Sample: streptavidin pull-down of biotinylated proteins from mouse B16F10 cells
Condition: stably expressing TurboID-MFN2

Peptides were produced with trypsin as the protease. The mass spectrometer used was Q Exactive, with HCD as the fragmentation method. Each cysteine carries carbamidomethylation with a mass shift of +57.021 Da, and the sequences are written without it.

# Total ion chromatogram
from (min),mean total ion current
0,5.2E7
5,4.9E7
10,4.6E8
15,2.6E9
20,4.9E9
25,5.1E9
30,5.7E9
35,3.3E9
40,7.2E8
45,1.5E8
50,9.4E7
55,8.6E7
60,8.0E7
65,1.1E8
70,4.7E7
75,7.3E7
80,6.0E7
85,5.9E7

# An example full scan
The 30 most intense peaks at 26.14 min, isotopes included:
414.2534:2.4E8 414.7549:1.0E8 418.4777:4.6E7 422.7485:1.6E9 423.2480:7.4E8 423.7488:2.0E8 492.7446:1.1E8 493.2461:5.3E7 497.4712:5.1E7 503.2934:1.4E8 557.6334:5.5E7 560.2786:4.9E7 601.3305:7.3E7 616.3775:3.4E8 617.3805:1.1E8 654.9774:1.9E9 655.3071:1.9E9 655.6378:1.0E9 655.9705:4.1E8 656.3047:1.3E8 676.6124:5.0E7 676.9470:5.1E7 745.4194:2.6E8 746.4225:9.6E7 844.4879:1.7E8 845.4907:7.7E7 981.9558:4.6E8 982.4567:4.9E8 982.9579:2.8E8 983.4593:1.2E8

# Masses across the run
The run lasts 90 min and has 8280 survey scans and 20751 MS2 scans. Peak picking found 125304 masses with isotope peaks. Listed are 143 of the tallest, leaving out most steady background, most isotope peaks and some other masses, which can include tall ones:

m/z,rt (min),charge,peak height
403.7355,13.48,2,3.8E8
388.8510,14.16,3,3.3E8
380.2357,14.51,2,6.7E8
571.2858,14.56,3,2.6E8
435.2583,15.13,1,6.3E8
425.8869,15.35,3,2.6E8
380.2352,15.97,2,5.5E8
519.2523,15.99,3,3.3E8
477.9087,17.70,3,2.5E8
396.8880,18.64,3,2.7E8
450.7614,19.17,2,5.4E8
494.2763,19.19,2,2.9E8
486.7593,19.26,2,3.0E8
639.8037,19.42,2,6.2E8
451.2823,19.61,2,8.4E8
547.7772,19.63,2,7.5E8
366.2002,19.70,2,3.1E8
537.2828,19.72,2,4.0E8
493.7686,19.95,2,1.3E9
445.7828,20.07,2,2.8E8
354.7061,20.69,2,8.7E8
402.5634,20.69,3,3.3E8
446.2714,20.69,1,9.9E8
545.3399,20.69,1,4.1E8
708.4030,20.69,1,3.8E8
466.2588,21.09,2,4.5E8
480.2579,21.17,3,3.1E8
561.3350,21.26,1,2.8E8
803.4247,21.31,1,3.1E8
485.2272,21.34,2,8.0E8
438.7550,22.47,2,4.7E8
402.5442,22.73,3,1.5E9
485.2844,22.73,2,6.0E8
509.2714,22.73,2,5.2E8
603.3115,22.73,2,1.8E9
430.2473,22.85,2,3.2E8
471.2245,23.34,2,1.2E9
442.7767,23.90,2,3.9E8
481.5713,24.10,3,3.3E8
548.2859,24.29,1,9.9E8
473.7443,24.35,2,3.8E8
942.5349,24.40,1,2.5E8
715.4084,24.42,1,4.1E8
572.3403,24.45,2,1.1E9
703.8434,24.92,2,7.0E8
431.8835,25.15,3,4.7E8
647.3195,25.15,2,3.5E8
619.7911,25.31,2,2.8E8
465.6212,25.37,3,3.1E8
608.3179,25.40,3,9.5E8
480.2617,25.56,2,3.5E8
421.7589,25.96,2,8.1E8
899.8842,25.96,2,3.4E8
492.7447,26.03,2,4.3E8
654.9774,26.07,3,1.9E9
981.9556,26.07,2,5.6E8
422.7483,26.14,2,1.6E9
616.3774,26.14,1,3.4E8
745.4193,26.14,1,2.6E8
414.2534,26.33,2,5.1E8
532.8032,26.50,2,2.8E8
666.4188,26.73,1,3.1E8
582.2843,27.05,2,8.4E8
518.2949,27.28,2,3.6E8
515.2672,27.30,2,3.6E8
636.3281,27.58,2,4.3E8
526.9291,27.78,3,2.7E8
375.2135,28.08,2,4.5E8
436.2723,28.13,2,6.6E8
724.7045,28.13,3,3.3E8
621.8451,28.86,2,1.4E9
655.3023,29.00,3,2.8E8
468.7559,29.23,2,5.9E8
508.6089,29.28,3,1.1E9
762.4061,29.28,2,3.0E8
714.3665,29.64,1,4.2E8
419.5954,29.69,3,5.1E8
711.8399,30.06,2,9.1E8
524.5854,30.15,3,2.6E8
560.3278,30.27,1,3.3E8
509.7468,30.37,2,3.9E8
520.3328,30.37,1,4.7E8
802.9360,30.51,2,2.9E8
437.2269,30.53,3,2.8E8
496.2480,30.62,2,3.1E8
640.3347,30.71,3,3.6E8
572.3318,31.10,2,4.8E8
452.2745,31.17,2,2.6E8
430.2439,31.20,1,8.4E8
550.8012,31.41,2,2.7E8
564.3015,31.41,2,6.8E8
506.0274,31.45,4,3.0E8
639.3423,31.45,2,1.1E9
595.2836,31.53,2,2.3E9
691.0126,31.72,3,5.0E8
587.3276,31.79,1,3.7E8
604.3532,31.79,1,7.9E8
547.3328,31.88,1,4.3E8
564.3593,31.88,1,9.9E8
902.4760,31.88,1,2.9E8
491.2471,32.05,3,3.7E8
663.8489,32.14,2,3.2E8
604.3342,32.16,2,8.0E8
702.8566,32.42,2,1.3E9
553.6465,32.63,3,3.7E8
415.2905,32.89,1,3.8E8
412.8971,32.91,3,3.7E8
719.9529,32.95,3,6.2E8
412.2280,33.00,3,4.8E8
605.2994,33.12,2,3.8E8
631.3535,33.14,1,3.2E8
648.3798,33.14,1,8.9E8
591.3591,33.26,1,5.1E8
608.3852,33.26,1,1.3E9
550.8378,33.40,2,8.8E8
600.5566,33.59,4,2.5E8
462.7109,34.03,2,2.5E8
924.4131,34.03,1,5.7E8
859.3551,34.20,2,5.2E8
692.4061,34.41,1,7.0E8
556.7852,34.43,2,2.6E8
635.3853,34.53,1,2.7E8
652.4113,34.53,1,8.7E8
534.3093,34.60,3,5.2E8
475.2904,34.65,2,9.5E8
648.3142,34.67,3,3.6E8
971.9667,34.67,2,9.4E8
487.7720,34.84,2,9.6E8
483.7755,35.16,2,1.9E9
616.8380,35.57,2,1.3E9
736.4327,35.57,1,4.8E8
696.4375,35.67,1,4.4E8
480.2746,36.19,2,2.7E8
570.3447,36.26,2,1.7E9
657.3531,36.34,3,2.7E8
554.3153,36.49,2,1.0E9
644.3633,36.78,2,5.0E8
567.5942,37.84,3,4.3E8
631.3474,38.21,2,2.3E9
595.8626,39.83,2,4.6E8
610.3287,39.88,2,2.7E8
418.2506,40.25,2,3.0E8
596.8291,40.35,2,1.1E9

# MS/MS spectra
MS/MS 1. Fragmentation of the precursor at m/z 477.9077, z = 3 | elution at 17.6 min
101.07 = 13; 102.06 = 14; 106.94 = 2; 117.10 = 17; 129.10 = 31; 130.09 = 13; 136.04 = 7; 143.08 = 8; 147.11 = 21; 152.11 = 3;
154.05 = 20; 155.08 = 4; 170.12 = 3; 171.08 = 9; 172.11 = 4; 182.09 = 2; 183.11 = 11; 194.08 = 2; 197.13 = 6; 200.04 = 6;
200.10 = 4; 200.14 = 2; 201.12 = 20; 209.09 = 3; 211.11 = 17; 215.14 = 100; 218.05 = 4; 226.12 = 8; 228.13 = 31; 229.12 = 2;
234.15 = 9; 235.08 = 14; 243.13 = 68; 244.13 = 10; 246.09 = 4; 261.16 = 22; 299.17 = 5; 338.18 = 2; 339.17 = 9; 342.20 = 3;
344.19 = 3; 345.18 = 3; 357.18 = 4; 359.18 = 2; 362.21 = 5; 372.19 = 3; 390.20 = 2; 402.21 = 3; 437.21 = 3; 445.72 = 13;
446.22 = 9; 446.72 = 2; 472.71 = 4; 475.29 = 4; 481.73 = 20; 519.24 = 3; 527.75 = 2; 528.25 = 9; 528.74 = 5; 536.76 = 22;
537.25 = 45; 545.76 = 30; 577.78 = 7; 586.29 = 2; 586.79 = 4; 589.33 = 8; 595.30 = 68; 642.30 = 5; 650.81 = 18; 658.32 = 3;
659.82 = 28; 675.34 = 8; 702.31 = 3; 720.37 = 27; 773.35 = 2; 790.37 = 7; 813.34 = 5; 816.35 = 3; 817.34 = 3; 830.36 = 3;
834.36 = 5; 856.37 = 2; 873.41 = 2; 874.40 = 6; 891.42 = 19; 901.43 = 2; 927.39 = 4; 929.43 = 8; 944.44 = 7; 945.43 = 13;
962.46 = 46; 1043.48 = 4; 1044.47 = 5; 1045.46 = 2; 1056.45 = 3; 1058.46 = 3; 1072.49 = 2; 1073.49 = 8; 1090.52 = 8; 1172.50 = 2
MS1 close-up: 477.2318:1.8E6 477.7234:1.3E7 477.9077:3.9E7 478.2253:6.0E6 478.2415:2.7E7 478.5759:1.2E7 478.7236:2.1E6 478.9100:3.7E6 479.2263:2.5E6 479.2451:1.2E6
Assignment: LEVQATDREENK (99%)
From: DNA topoisomerase 1 (Top1, Q04750)
Identified fragments: {"Imm-Q": 101.07, "Imm-E": 102.06, "y1-H2O": 129.10, "y1-NH3": 130.09, "y1": 147.11, "int QA-CO": 172.11, "int QA": 200.10, "int VQ-CO": 200.14, "int EV-CO": 201.12, "int EV-H2O": 211.11, "a2": 215.14, "int VQ": 228.13, "int EV": 229.12, "b2": 243.13, "y2": 261.16, "int VQA": 299.17, "y5++": 338.18, "int EVQ-H2O": 339.17, "b3": 342.20, "int EVQ": 357.18, "y3-H2O": 372.19, "y3": 390.20, "y7-H2O++": 437.21, "y8++": 481.73, "y4": 519.24, "y9-H2O++": 536.76, "y9-NH3++": 537.25, "y9++": 545.76, "b10-NH3++": 577.78, "b10++": 586.29, "y10-NH3++": 586.79, "y10++": 595.30, "y11-H2O++": 650.81, "y5-NH3": 658.32, "y11++": 659.82, "y5": 675.34, "y6-NH3": 773.35, "y6": 790.37, "y7-H2O": 873.41, "y7-NH3": 874.40, "y7": 891.42, "y8-NH3": 945.43, "y8": 962.46, "y9-NH3": 1073.49, "y9": 1090.52}
Probably co-isolated: SM(ox)MNLQSK [z=2] - y2 234.15, b2 235.08, y3 362.21, y4 475.29, y5 589.33, y6 720.37

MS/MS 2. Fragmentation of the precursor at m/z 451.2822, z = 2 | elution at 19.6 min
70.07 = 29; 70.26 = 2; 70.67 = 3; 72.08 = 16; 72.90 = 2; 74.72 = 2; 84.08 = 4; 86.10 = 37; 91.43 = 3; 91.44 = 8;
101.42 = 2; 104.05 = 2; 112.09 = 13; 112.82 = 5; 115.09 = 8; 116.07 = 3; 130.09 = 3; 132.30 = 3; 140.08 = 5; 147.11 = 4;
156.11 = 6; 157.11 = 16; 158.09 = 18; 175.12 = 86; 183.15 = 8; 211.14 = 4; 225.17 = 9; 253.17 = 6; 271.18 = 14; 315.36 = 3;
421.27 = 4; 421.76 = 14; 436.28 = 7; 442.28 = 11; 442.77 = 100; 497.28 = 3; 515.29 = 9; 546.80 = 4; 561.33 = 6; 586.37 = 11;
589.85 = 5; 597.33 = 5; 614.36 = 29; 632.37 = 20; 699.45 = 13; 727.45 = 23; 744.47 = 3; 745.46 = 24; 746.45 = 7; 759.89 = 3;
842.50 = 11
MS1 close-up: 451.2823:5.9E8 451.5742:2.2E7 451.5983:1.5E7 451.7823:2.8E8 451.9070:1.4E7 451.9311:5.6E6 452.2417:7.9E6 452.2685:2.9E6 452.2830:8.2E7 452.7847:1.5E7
Assignment: RLASSVLR (99%)
From: Large ribosomal subunit protein eL19 (Rpl19, P84099)
Identified fragments: {"Imm-V": 72.08, "Imm-L/I": 86.10, "Imm-R-NH3": 112.09, "y1-H2O": 157.11, "y1-NH3": 158.09, "y1": 175.12, "b2-NH3": 253.17, "y2-NH3": 271.18, "precursor-H2O++": 442.28, "precursor-NH3++": 442.77, "b5-H2O": 497.28, "b5": 515.29, "y5": 561.33, "a6": 586.37, "b6-NH3": 597.33, "b6": 614.36, "y6": 632.37, "b7": 727.45, "y7": 745.46}

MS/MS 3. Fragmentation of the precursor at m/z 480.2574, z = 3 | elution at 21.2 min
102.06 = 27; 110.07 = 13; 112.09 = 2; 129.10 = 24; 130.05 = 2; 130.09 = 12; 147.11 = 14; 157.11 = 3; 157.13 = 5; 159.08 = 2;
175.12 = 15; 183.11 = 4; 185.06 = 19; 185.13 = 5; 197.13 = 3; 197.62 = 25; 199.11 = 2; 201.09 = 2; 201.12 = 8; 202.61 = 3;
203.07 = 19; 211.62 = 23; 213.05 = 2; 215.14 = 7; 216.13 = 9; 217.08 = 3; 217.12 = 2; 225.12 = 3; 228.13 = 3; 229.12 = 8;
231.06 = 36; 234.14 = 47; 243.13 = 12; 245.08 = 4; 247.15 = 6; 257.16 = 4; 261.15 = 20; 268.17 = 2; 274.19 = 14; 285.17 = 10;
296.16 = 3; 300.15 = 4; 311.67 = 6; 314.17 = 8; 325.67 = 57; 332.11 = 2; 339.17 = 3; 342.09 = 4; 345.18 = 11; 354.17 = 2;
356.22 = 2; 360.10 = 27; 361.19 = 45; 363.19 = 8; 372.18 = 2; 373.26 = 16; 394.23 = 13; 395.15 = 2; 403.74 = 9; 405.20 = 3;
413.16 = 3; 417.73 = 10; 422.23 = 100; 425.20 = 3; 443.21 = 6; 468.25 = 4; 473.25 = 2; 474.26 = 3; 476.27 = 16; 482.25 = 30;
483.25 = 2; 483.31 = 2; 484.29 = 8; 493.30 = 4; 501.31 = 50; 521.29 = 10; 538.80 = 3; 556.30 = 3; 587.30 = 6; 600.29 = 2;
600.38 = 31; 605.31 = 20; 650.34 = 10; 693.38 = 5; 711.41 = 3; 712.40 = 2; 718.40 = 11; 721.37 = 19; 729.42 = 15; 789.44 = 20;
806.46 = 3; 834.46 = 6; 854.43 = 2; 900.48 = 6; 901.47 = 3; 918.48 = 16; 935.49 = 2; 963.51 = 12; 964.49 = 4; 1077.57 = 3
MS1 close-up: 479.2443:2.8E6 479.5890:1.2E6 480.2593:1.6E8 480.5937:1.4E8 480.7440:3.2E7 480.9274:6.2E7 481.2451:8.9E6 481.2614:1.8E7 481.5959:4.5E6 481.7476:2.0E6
Assignment: RQHVEAIELESK (90%)
From: Kinectin (Ktn1, Q61595)
Identified fragments: {"Imm-E": 102.06, "Imm-H": 110.07, "Imm-R-NH3": 112.09, "y1-H2O": 129.10, "y1-NH3": 130.09, "y1": 147.11, "int AI-CO": 157.13, "int AI": 185.13, "int EA": 201.09, "int VE-CO": 201.12, "b3-H2O++": 202.61, "b3++": 211.62, "int IE-CO": 215.14, "y2-H2O": 216.13, "int ES": 217.08, "y2-NH3": 217.12, "int IE-H2O": 225.12, "int VE": 229.12, "y2": 234.14, "int IE": 243.13, "b4++": 261.15, "b2": 285.17, "int EAI-H2O": 296.16, "int VEA": 300.15, "int EAI": 314.17, "b5++": 325.67, "y3-H2O": 345.18, "int ELE-H2O": 354.17, "b6++": 361.19, "y3": 363.19, "int ELE": 372.18, "a3": 394.23, "b3-NH3": 405.20, "b7++": 417.73, "b3": 422.23, "int EAIE": 443.21, "b8-H2O++": 473.25, "precursor-H2O+++": 474.26, "y4": 476.27, "b8++": 482.25, "a4": 493.30, "b4": 521.29, "b9++": 538.80, "y5-H2O": 587.30, "y5": 605.31, "b5": 650.34, "a6": 693.38, "y6": 718.40, "b6": 721.37, "y7": 789.44, "a7": 806.46, "b7": 834.46, "y8": 918.48, "b8": 963.51}
Probably co-isolated: DDEVQVVR [z=2] - y1 175.12, b2 231.06, y2 274.19, b3 360.10, y3 373.26, y4 501.31, y5 600.38, y6 729.42

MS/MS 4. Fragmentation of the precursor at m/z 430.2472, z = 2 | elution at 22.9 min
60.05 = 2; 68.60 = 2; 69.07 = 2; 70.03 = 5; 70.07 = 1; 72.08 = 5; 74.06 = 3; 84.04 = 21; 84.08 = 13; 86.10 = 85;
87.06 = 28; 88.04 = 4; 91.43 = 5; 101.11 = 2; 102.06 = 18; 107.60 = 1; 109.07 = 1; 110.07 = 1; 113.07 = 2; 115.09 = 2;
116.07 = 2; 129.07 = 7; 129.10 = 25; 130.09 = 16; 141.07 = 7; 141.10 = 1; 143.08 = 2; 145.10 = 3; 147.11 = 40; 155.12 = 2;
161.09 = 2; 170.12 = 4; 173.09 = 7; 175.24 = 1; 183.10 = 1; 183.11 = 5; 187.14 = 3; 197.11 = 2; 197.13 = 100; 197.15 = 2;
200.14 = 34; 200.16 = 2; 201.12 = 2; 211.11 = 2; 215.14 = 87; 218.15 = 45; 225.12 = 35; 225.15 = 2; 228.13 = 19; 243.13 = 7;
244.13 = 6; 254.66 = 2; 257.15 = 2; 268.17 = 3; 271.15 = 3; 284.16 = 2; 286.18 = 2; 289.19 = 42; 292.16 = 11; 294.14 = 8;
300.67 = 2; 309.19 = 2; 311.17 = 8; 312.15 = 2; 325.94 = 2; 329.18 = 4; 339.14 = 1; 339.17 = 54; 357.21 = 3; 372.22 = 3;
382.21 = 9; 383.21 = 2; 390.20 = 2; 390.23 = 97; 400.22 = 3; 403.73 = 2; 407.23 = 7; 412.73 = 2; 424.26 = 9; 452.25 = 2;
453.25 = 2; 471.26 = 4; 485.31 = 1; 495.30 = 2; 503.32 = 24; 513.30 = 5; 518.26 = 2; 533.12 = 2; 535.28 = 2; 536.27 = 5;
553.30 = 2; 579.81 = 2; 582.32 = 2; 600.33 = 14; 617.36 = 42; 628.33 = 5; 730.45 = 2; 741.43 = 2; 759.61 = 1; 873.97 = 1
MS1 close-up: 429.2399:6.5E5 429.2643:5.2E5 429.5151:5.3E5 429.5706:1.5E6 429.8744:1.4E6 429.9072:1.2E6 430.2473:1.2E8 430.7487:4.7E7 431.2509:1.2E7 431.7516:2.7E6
Assignment: ELNITAAK (99%)
From: Small ribosomal subunit protein eS7 (Rps7, P62082)
Identified fragments: {"Imm-T": 74.06, "Imm-E-H2O": 84.04, "Imm-K-NH3": 84.08, "Imm-L/I": 86.10, "Imm-N": 87.06, "Imm-K": 101.11, "a1": 102.06, "int AA-CO": 115.09, "y1-H2O": 129.10, "y1-NH3": 130.09, "int AA": 143.08, "int TA-CO": 145.10, "y1": 147.11, "int TA": 173.09, "y2-H2O": 200.14, "y2-NH3": 201.12, "a2": 215.14, "y2": 218.15, "b2-H2O": 225.12, "int LN": 228.13, "b2": 243.13, "int TAA": 244.13, "int ITA-H2O": 268.17, "int ITA": 286.18, "y3": 289.19, "y6-NH3++": 300.67, "y6++": 309.19, "a3": 329.18, "b3-H2O": 339.17, "y7-NH3++": 357.21, "y4-H2O": 372.22, "y4": 390.23, "int NITA": 400.22, "b4-H2O": 452.25, "y5-H2O": 485.31, "y5": 503.32, "b5-H2O": 553.30, "y6-NH3": 600.33, "y6": 617.36, "y7": 730.45}

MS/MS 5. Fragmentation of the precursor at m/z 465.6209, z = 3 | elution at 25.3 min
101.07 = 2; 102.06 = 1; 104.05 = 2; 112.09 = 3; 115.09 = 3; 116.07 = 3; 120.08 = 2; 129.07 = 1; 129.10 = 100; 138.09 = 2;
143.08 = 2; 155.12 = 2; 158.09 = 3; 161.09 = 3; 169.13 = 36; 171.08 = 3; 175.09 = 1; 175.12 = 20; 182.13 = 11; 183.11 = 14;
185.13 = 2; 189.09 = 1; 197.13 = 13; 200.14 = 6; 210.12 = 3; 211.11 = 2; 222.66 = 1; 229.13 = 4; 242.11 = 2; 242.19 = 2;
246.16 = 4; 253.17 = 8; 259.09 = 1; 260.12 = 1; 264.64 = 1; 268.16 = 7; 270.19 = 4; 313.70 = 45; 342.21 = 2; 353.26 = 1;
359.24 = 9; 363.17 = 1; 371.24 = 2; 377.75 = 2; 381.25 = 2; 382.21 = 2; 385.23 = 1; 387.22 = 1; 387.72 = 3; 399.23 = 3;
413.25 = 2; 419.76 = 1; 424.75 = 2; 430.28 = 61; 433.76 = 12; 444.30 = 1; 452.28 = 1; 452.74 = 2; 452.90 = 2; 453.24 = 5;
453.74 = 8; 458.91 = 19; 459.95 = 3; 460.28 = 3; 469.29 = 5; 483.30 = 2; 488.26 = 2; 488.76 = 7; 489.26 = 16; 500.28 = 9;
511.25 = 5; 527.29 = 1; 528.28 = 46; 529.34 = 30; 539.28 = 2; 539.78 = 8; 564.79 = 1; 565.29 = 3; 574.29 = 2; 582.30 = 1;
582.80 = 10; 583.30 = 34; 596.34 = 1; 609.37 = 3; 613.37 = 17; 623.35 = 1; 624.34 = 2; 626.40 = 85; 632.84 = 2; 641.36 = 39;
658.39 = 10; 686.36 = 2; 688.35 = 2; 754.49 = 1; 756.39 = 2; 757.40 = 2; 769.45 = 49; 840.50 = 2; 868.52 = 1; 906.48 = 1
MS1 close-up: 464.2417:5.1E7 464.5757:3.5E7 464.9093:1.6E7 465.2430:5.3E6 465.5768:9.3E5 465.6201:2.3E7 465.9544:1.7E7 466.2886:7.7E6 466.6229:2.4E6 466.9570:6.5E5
Assignment: LREELKPVALAR (99%)
From: Lipoamide acyltransferase component of branched-chain alpha-keto acid dehydrogenase complex, mitochondrial (Dbt, P53395)
Identified fragments: {"Imm-E": 102.06, "Imm-R-NH3": 112.09, "y1-NH3": 158.09, "int PV-CO": 169.13, "y1": 175.12, "int AL": 185.13, "int PV": 197.13, "y2-NH3": 229.13, "int LK": 242.19, "y2": 246.16, "b2-NH3": 253.17, "int EE": 259.09, "b4++": 264.64, "int PVA": 268.16, "b2": 270.19, "y6++": 313.70, "y3-NH3": 342.21, "y3": 359.24, "a3": 371.24, "y7++": 377.75, "int PVAL": 381.25, "b3-NH3": 382.21, "b6++": 385.23, "b3": 399.23, "y4-NH3": 413.25, "b7-H2O++": 424.75, "y4": 430.28, "b7++": 433.76, "int PVALA": 452.28, "b8++": 483.30, "a4": 500.28, "b4-NH3": 511.25, "b4": 528.28, "y5": 529.34, "y6-NH3": 609.37, "a5": 613.37, "b5-H2O": 623.35, "b5-NH3": 624.34, "y6": 626.40, "b5": 641.36, "y7": 754.49, "b6": 769.45}

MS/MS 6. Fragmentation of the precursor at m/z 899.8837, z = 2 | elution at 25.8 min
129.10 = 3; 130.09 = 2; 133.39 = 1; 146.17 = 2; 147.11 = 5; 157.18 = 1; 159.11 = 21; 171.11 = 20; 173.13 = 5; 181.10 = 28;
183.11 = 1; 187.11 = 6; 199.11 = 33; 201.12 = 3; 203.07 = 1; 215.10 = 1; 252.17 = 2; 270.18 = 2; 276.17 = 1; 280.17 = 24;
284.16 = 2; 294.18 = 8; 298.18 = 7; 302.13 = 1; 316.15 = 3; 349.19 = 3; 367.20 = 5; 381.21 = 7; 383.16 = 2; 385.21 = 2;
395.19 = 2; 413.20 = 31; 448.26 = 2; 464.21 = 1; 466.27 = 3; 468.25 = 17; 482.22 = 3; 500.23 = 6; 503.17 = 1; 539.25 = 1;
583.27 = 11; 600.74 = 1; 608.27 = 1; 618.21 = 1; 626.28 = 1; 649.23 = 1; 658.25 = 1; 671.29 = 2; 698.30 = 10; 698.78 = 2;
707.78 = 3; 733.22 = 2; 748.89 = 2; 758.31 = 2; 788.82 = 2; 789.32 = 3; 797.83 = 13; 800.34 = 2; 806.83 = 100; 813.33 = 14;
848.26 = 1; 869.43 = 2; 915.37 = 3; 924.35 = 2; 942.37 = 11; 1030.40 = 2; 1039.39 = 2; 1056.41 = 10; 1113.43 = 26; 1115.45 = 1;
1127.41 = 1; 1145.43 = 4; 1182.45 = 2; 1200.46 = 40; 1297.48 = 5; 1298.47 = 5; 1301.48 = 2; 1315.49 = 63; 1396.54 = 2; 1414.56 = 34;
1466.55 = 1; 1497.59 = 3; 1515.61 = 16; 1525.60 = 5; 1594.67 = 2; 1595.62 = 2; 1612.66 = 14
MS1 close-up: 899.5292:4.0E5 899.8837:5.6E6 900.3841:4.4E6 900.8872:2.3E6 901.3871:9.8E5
Assignment: SVPTVDSGNEDDDSSFK (99%)
From: Eukaryotic translation initiation factor 5B (Eif5b, Q05D44)
Identified fragments: {"y1-H2O": 129.10, "y1-NH3": 130.09, "y1": 147.11, "a2": 159.11, "int PT-CO": 171.11, "int TV-CO": 173.13, "int PT-H2O": 181.10, "int TV-H2O": 183.11, "b2": 187.11, "int PT": 199.11, "int TV": 201.12, "int DS": 203.07, "int VD": 215.10, "y2-H2O": 276.17, "int VPT-H2O": 280.17, "b3": 284.16, "y2": 294.18, "int VPT": 298.18, "int VDS": 302.13, "int TVD": 316.15, "b4-H2O": 367.20, "y3": 381.21, "b4": 385.21, "int PTVD": 413.20, "b5-H2O": 466.27, "y4": 468.25, "int PTVDS": 500.23, "y5": 583.27, "y11++": 600.74, "y12++": 658.25, "y6": 698.30, "y13-H2O++": 698.78, "y13++": 707.78, "y14++": 758.31, "y15-H2O++": 797.83, "y15++": 806.83, "y7": 813.33, "y8-H2O": 924.35, "y8": 942.37, "y9-NH3": 1039.39, "y9": 1056.41, "y10": 1113.43, "y11-H2O": 1182.45, "y11": 1200.46, "y12-H2O": 1297.48, "y12-NH3": 1298.47, "y12": 1315.49, "y13-H2O": 1396.54, "y13": 1414.56, "y14-H2O": 1497.59, "y14": 1515.61, "y15-NH3": 1595.62, "y15": 1612.66}

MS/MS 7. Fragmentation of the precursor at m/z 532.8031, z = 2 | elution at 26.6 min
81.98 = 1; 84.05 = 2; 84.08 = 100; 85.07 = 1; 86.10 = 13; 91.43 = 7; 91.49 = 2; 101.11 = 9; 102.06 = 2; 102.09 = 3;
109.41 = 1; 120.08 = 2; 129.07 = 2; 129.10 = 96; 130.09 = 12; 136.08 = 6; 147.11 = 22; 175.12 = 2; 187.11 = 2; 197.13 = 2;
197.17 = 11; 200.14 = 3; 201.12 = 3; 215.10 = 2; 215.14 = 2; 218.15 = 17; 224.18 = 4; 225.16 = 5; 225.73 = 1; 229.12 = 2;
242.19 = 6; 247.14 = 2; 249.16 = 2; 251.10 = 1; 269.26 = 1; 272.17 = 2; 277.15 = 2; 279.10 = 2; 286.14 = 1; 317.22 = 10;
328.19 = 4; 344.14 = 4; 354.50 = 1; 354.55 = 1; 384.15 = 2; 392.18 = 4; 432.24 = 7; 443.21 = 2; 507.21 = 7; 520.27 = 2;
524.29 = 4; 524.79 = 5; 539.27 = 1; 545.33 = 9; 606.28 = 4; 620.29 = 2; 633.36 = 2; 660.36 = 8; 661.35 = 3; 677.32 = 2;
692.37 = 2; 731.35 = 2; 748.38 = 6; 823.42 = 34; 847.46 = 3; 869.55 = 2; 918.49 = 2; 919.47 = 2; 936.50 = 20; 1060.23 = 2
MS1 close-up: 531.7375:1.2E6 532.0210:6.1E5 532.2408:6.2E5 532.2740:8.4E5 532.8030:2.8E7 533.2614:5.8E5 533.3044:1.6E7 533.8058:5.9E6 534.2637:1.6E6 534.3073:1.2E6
Assignment: KLYDIDVAK (99%)
From: Large ribosomal subunit protein uL23 (Rpl23a, P62751)
Identified fragments: {"Imm-K-NH3": 84.08, "Imm-L/I": 86.10, "a1": 101.11, "y1-H2O": 129.10, "y1-NH3": 130.09, "Imm-Y": 136.08, "y1": 147.11, "int DV-CO": 187.11, "y2-H2O": 200.14, "y2-NH3": 201.12, "int DV": 215.10, "y2": 218.15, "b2-H2O": 224.18, "b2-NH3": 225.16, "int DI": 229.12, "b2": 242.19, "int LY-CO": 249.16, "int YD-CO": 251.10, "int LY": 277.15, "int YD": 279.10, "int DVA": 286.14, "y3": 317.22, "int IDV": 328.19, "int DID": 344.14, "int LYD": 392.18, "y4": 432.24, "int DIDV": 443.21, "int YDID": 507.21, "b4": 520.27, "precursor-NH3++": 524.29, "precursor-NH3++ M+1": 524.79, "y5": 545.33, "b5": 633.36, "y6": 660.36, "b6-NH3": 731.35, "b6": 748.38, "y7": 823.42, "b7": 847.46, "b8": 918.49, "y8-NH3": 919.47, "y8": 936.50}

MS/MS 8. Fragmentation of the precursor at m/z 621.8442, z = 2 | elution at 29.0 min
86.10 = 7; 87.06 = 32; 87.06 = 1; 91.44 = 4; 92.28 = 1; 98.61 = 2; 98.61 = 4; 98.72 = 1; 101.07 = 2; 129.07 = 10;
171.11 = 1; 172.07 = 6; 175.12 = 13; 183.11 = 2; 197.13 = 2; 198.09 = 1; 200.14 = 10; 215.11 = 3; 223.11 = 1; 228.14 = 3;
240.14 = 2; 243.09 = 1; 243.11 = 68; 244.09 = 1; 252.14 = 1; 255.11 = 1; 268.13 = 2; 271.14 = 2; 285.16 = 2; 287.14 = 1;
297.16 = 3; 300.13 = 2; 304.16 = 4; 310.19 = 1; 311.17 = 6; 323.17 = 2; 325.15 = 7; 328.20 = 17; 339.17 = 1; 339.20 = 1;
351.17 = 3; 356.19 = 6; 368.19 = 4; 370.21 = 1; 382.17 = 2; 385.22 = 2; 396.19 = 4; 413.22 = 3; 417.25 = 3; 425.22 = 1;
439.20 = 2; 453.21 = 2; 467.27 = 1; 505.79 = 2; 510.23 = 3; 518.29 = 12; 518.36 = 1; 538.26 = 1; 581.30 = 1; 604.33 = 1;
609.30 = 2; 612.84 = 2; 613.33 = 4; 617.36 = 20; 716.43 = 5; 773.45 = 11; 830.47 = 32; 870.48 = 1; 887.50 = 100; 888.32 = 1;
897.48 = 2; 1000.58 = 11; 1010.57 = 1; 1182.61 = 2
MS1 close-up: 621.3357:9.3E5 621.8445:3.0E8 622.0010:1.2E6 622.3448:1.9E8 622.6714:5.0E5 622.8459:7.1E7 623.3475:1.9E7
Assignment: AGNLGGGVVTIER (99%)
From: Large ribosomal subunit protein eL22 (Rpl22, P67984)
Identified fragments: {"Imm-L/I": 86.10, "Imm-N": 87.06, "a2": 101.07, "b2": 129.07, "int LG": 171.11, "int GN": 172.07, "y1": 175.12, "int NL-CO": 200.14, "a3": 215.11, "int NL": 228.14, "b3": 243.11, "int GGGV": 271.14, "int GNL": 285.16, "y2-NH3": 287.14, "y2": 304.16, "a4": 328.20, "b4-NH3": 339.17, "b4": 356.19, "a5": 385.22, "b5-NH3": 396.19, "b5": 413.22, "y3": 417.25, "b6-NH3": 453.21, "b7-NH3": 510.23, "y4": 518.29, "b8-NH3": 609.30, "precursor-H2O++": 612.84, "precursor-NH3++": 613.33, "y5": 617.36, "y6": 716.43, "y7": 773.45, "y8": 830.47, "y9": 887.50, "y10": 1000.58}

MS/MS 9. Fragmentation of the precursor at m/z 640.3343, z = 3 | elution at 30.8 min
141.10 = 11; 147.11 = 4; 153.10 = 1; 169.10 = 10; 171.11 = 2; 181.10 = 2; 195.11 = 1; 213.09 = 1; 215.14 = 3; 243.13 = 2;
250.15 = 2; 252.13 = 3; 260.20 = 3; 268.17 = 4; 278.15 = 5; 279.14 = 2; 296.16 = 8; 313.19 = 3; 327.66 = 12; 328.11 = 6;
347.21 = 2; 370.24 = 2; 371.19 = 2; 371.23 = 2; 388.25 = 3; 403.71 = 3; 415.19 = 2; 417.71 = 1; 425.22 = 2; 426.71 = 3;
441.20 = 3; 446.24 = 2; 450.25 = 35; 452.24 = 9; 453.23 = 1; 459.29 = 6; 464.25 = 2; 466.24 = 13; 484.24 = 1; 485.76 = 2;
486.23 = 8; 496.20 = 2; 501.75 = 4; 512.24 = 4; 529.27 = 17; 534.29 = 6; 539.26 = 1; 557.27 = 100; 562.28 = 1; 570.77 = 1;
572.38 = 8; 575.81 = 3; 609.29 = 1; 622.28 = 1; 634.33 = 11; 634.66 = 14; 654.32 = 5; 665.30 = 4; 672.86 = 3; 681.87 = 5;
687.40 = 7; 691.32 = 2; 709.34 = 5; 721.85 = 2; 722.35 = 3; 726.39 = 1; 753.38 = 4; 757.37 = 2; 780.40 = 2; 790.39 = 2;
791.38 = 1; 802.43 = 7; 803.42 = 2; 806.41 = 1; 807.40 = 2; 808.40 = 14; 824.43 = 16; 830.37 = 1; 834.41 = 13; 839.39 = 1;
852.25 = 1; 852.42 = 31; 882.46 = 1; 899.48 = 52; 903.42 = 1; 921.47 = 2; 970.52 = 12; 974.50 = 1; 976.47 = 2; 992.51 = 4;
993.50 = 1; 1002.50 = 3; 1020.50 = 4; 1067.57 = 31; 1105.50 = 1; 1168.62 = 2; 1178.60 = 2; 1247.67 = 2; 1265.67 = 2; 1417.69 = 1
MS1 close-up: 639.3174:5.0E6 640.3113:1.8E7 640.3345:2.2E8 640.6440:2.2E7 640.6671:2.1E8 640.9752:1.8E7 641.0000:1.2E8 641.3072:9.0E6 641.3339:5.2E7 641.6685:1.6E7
Assignment: REEAAPPTPAPDDLAQLK (99%)
From: Protein LYRIC (Mtdh, Q80WJ7)
Identified fragments: {"int AP-CO": 141.10, "y1": 147.11, "int AP": 169.10, "int PP": 195.11, "int PD": 213.09, "y2": 260.20, "int PPT-H2O": 278.15, "b5++": 279.14, "int PPT": 296.16, "int LAQ": 313.19, "b6++": 327.66, "int PDD": 328.11, "y3-H2O": 370.24, "y3-NH3": 371.23, "y3": 388.25, "b3": 415.19, "b8-H2O++": 417.71, "b8++": 426.71, "int PDDL": 441.20, "y8++": 450.25, "y4": 459.29, "int PPTPA": 464.25, "b9-H2O++": 466.24, "y9++": 485.76, "b4": 486.23, "int PAPDD": 496.20, "b10-H2O++": 501.75, "int PDDLA": 512.24, "a5": 529.27, "y10++": 534.29, "b5-H2O": 539.26, "b5": 557.27, "y5": 572.38, "y11-H2O++": 575.81, "int PAPDDL": 609.29, "precursor-H2O+++": 634.33, "precursor-H2O+++ M+1": 634.66, "b6": 654.32, "b13-H2O++": 665.30, "y13-H2O++": 672.86, "y13++": 681.87, "y6": 687.40, "b14-H2O++": 721.85, "b14-H2O++ M+1": 722.35, "b15-H2O++": 757.37, "y7": 802.43, "a8": 824.43, "b8-H2O": 834.41, "b8": 852.42, "y8-NH3": 882.46, "y8": 899.48, "y9": 970.52, "a10": 992.51, "b10-H2O": 1002.50, "b10": 1020.50, "y10": 1067.57, "y11": 1168.62, "y12-H2O": 1247.67, "y12": 1265.67}

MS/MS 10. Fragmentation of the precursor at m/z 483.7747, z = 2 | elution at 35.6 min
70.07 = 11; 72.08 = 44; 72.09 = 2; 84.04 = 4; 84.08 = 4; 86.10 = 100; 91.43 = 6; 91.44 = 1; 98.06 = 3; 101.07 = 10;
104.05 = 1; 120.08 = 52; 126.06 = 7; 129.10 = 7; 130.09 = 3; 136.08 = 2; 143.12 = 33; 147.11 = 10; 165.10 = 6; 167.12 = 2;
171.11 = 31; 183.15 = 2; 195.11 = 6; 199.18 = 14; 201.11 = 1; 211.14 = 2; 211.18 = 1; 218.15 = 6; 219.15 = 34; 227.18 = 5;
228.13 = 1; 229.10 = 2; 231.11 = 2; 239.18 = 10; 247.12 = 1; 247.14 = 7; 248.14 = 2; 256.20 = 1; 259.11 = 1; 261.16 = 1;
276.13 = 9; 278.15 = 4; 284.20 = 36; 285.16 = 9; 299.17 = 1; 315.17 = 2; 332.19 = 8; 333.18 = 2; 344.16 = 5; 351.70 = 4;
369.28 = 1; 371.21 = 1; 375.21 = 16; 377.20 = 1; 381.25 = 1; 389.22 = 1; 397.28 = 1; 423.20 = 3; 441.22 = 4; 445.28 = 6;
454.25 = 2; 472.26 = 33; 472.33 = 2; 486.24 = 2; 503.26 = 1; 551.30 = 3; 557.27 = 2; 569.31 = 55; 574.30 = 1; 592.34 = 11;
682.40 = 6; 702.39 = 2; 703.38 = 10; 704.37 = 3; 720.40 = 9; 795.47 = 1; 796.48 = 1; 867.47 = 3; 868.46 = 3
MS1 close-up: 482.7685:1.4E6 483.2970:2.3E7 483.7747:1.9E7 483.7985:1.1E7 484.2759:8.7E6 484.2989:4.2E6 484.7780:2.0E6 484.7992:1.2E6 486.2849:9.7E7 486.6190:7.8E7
Assignment: VFQFLNAK (99%)
From: Large ribosomal subunit protein eL24 (Rpl24, Q8BP67)
Identified fragments: {"Imm-V": 72.08, "Imm-Q-NH3": 84.04, "Imm-K-NH3": 84.08, "Imm-L/I": 86.10, "Imm-Q": 101.07, "Imm-F": 120.08, "y1-H2O": 129.10, "y1-NH3": 130.09, "y1": 147.11, "y2": 218.15, "a2": 219.15, "int LN": 228.13, "b2": 247.14, "int FQ-CO": 248.14, "int FL": 261.16, "int FQ": 276.13, "int LNA": 299.17, "y3-NH3": 315.17, "y3": 332.19, "b3": 375.21, "int QFL": 389.22, "int FQF": 423.20, "y4": 445.28, "int QFLN": 503.26, "y5": 592.34, "y6-NH3": 703.38, "y6": 720.40, "y7": 867.47}
Probably co-isolated: GLLLPPPMK [z=2] - b2 171.11, y2 278.15, b3 284.20, b4 397.28, y4 472.26, y5 569.31, y6 682.40

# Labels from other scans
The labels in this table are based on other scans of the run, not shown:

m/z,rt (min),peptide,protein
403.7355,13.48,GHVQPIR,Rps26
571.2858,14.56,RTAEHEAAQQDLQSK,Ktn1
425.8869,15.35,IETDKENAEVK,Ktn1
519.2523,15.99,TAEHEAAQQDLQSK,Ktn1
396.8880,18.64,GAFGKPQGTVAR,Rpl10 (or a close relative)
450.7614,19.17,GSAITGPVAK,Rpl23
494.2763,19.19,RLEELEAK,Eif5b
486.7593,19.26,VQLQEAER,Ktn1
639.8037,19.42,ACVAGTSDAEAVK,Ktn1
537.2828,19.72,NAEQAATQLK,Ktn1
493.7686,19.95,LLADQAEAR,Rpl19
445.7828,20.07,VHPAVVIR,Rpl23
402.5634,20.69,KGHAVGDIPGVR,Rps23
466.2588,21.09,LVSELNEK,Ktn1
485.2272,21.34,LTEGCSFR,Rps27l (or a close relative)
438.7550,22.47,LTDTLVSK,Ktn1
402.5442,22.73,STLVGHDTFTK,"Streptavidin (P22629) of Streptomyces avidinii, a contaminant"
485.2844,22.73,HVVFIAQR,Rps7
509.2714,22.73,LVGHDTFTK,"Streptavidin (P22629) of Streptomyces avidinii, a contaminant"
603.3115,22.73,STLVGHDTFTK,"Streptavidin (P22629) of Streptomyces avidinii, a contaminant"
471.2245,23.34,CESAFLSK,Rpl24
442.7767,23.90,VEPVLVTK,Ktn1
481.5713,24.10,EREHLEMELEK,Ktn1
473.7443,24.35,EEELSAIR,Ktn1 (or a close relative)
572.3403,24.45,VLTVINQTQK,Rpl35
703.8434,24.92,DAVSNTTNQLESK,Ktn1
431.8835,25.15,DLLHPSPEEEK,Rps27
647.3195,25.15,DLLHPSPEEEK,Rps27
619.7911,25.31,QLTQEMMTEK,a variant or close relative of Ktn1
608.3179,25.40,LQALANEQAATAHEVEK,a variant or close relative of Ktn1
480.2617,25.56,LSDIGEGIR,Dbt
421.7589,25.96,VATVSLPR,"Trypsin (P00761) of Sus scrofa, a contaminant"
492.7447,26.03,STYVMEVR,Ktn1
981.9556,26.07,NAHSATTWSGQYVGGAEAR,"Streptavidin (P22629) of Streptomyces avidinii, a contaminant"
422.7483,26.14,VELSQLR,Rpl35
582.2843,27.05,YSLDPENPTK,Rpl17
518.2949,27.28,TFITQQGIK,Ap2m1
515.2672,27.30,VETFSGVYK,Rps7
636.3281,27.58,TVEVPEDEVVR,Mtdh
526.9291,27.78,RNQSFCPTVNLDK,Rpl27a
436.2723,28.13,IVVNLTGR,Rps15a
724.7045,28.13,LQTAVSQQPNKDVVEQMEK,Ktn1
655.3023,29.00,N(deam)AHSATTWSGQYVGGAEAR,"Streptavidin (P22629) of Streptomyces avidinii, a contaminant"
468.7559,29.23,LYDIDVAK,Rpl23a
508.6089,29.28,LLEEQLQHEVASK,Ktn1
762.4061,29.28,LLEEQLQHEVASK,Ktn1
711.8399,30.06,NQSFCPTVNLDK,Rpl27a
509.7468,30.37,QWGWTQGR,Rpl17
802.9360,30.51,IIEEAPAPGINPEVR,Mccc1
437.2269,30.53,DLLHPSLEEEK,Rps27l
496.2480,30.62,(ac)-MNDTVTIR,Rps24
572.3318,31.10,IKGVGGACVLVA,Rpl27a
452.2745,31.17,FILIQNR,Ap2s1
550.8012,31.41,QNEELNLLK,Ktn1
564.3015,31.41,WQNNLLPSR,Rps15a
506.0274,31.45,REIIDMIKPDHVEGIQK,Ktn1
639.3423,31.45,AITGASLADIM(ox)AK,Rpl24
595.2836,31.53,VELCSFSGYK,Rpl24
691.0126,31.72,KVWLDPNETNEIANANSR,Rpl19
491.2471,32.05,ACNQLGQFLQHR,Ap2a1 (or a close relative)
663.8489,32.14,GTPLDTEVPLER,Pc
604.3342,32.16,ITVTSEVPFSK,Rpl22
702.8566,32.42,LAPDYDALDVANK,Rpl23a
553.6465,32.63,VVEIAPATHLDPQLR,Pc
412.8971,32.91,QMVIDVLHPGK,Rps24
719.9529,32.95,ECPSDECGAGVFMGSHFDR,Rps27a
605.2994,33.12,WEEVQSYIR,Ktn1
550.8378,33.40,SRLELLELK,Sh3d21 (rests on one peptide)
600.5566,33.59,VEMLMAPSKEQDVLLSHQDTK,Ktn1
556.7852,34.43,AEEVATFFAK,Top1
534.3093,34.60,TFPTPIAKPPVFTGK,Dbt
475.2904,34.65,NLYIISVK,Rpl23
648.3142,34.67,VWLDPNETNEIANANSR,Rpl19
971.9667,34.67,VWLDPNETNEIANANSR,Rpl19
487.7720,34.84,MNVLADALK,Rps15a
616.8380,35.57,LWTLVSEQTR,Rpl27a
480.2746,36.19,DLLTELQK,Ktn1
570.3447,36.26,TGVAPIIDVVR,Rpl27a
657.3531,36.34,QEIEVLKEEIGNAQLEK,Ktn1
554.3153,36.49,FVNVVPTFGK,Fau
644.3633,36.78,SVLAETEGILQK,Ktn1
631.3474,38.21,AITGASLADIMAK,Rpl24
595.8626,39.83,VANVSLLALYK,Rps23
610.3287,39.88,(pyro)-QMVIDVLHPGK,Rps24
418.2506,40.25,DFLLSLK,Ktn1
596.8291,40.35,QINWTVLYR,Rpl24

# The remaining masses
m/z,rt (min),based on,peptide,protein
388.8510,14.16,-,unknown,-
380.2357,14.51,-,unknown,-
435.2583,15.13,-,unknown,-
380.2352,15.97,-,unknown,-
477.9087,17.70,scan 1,LEVQATDREENK,Top1
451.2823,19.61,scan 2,RLASSVLR,Rpl19
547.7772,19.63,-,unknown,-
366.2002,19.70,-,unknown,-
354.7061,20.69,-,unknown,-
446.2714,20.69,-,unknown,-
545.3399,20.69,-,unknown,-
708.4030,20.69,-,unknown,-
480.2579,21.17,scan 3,RQHVEAIELESK,Ktn1
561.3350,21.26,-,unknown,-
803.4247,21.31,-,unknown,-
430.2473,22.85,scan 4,ELNITAAK,Rps7
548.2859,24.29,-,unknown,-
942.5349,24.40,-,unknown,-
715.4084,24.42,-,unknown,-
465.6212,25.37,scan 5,LREELKPVALAR,Dbt
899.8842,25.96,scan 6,SVPTVDSGNEDDDSSFK,Eif5b
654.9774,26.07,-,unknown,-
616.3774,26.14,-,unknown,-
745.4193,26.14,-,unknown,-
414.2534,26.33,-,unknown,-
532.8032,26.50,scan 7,KLYDIDVAK,Rpl23a
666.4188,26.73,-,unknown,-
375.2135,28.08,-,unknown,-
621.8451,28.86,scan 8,AGNLGGGVVTIER,Rpl22
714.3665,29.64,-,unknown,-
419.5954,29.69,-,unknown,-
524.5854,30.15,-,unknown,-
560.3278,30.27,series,"likely an ethoxylated polymer, in a series with steps of C2H4O",-
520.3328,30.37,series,"likely an ethoxylated polymer, in a series with steps of C2H4O",-
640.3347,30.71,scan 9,REEAAPPTPAPDDLAQLK,Mtdh
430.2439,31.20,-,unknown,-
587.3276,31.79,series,"likely an ethoxylated polymer, in a series with steps of C2H4O",-
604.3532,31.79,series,"likely an ethoxylated polymer, in a series with steps of C2H4O",-
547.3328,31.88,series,"likely an ethoxylated polymer, in a series with steps of C2H4O",-
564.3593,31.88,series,"likely an ethoxylated polymer, in a series with steps of C2H4O",-
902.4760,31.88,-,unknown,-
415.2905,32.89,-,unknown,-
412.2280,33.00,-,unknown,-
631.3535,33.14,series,"likely an ethoxylated polymer, in a series with steps of C2H4O",-
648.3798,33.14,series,"likely an ethoxylated polymer, in a series with steps of C2H4O",-
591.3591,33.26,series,"likely an ethoxylated polymer, in a series with steps of C2H4O",-
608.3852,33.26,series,"likely an ethoxylated polymer, in a series with steps of C2H4O",-
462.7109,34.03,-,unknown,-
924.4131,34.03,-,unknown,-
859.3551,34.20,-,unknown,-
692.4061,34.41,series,"likely an ethoxylated polymer, in a series with steps of C2H4O",-
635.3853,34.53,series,"likely an ethoxylated polymer, in a series with steps of C2H4O",-
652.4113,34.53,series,"likely an ethoxylated polymer, in a series with steps of C2H4O",-
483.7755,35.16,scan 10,VFQFLNAK,Rpl24
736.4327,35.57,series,"likely an ethoxylated polymer, in a series with steps of C2H4O",-
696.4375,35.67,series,"likely an ethoxylated polymer, in a series with steps of C2H4O",-
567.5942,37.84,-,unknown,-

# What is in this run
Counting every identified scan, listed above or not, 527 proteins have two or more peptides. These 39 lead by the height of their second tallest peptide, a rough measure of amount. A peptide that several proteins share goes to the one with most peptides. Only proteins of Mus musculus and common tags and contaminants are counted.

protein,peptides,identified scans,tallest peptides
"Large ribosomal subunit protein eL24 (Rpl24, Q8BP67)",24,340,2.3E9 2.3E9 1.9E9
"Large ribosomal subunit protein uL15 (Rpl27a, P14115)",13,179,1.7E9 1.3E9 9.1E8
"Large ribosomal subunit protein uL29 (Rpl35, Q6ZWV7)",18,120,1.6E9 1.1E9 2.1E8
"Kinectin (Ktn1, Q61595)",191,532,1.1E9 9.5E8 7.0E8
"Large ribosomal subunit protein eL19 (Rpl19, P84099)",20,174,1.3E9 9.4E8 8.4E8
"Large ribosomal subunit protein eL22 (Rpl22, P67984)",11,104,1.4E9 8.0E8 5.8E7
"Small ribosomal subunit protein eS27-like (Rps27l, Q6ZWY3)",13,55,1.1E9 8.0E8 2.8E8
"Large ribosomal subunit protein uL22 (Rpl17, Q9CPR4)",30,136,8.4E8 7.4E8 3.9E8
"Small ribosomal subunit protein eS26 (Rps26, P62855)",11,254,2.0E9 7.1E8 5.0E8
"Small ribosomal subunit protein uS8 (Rps15a, P62245)",18,113,9.6E8 7.1E8 6.8E8
"Ubiquitin-ribosomal protein eS31 fusion protein (Rps27a, P62983)",9,27,8.1E8 6.2E8 4.4E7
"Large ribosomal subunit protein uL23 (Rpl23a, P62751)",24,60,1.3E9 5.9E8 2.8E8
"Streptavidin (P22629, Streptomyces avidinii), a common contaminant",23,408,1.8E9 5.6E8 5.2E8
"Large ribosomal subunit protein uL14 (Rpl23, P62830)",18,65,9.5E8 5.4E8 2.8E8
"Protein LYRIC (Mtdh, Q80WJ7)",47,136,4.3E8 3.6E8 2.4E8
"Small ribosomal subunit protein eS7 (Rps7, P62082)",16,26,6.0E8 3.6E8 3.2E8
"Lipoamide acyltransferase component of branched-chain alpha-keto acid dehydrogenase complex, mitochondrial (Dbt, P53395)",33,103,5.2E8 3.5E8 3.1E8
"Small ribosomal subunit protein uS12 (Rps23, P62267)",13,31,4.6E8 3.3E8 1.9E8
"Pyruvate carboxylase, mitochondrial (Pc, Q05920)",72,139,3.7E8 3.2E8 2.5E8
"Small ribosomal subunit protein eS24 (Rps24, P62849)",19,58,3.7E8 3.1E8 2.0E8
"Eukaryotic translation initiation factor 5B (Eif5b, Q05D44)",92,192,3.4E8 2.9E8 2.0E8
"AP-2 complex subunit mu (Ap2m1, P84091)",26,65,3.6E8 2.7E8 1.8E8
"Large ribosomal subunit protein uL16 (Rpl10, Q6ZWV3)",25,65,3.2E8 2.7E8 2.6E8
"Trypsin (P00761, Sus scrofa), a common contaminant",11,25,8.1E8 2.6E8 1.7E8
"DNA topoisomerase 1 (Top1, Q04750)",63,139,2.6E8 2.5E8 1.8E8
"Methylcrotonoyl-CoA carboxylase subunit alpha, mitochondrial (Mccc1, Q99MR8)",48,112,2.9E8 2.4E8 2.0E8
"Ubiquitin-like FUBI-ribosomal protein eS30 fusion protein (Fau, P62862)",7,57,1.0E9 2.4E8 4.9E7
"AP-2 complex subunit alpha-1 (Ap2a1, P17426)",55,112,3.7E8 2.2E8 2.0E8
"AP-2 complex subunit beta (Ap2b1, Q9DBG3)",44,99,2.3E8 2.1E8 1.9E8
"Small ribosomal subunit protein eS6 (Rps6, P62754)",16,28,2.3E8 1.8E8 8.4E7
"Mitofusin-2 (Mfn2, Q80U63)",29,60,2.0E8 1.7E8 1.3E8
"Serine/threonine-protein kinase TAO1 (Taok1, Q5F2E8)",64,157,2.3E8 1.6E8 1.6E8
"Actin, cytoplasmic 2 (Actg1, P63260)",21,48,1.9E8 1.6E8 1.6E8
"Large ribosomal subunit protein uL24 (Rpl26, P61255)",18,35,2.2E8 1.6E8 1.6E8
"ATP-binding cassette sub-family F member 1 (Abcf1, Q6P542)",48,110,1.6E8 1.5E8 1.4E8
"Casein kinase II subunit alpha (Csnk2a1, Q60737)",31,76,2.1E8 1.5E8 1.4E8
"AP-2 complex subunit sigma (Ap2s1, P62743)",6,15,2.6E8 1.5E8 1.1E8
"Large ribosomal subunit protein eL27 (Rpl27, P61358)",16,32,2.4E8 1.4E8 1.0E8
"Poly [ADP-ribose] polymerase 1 (Parp1, P11103)",67,129,1.3E8 1.3E8 1.1E8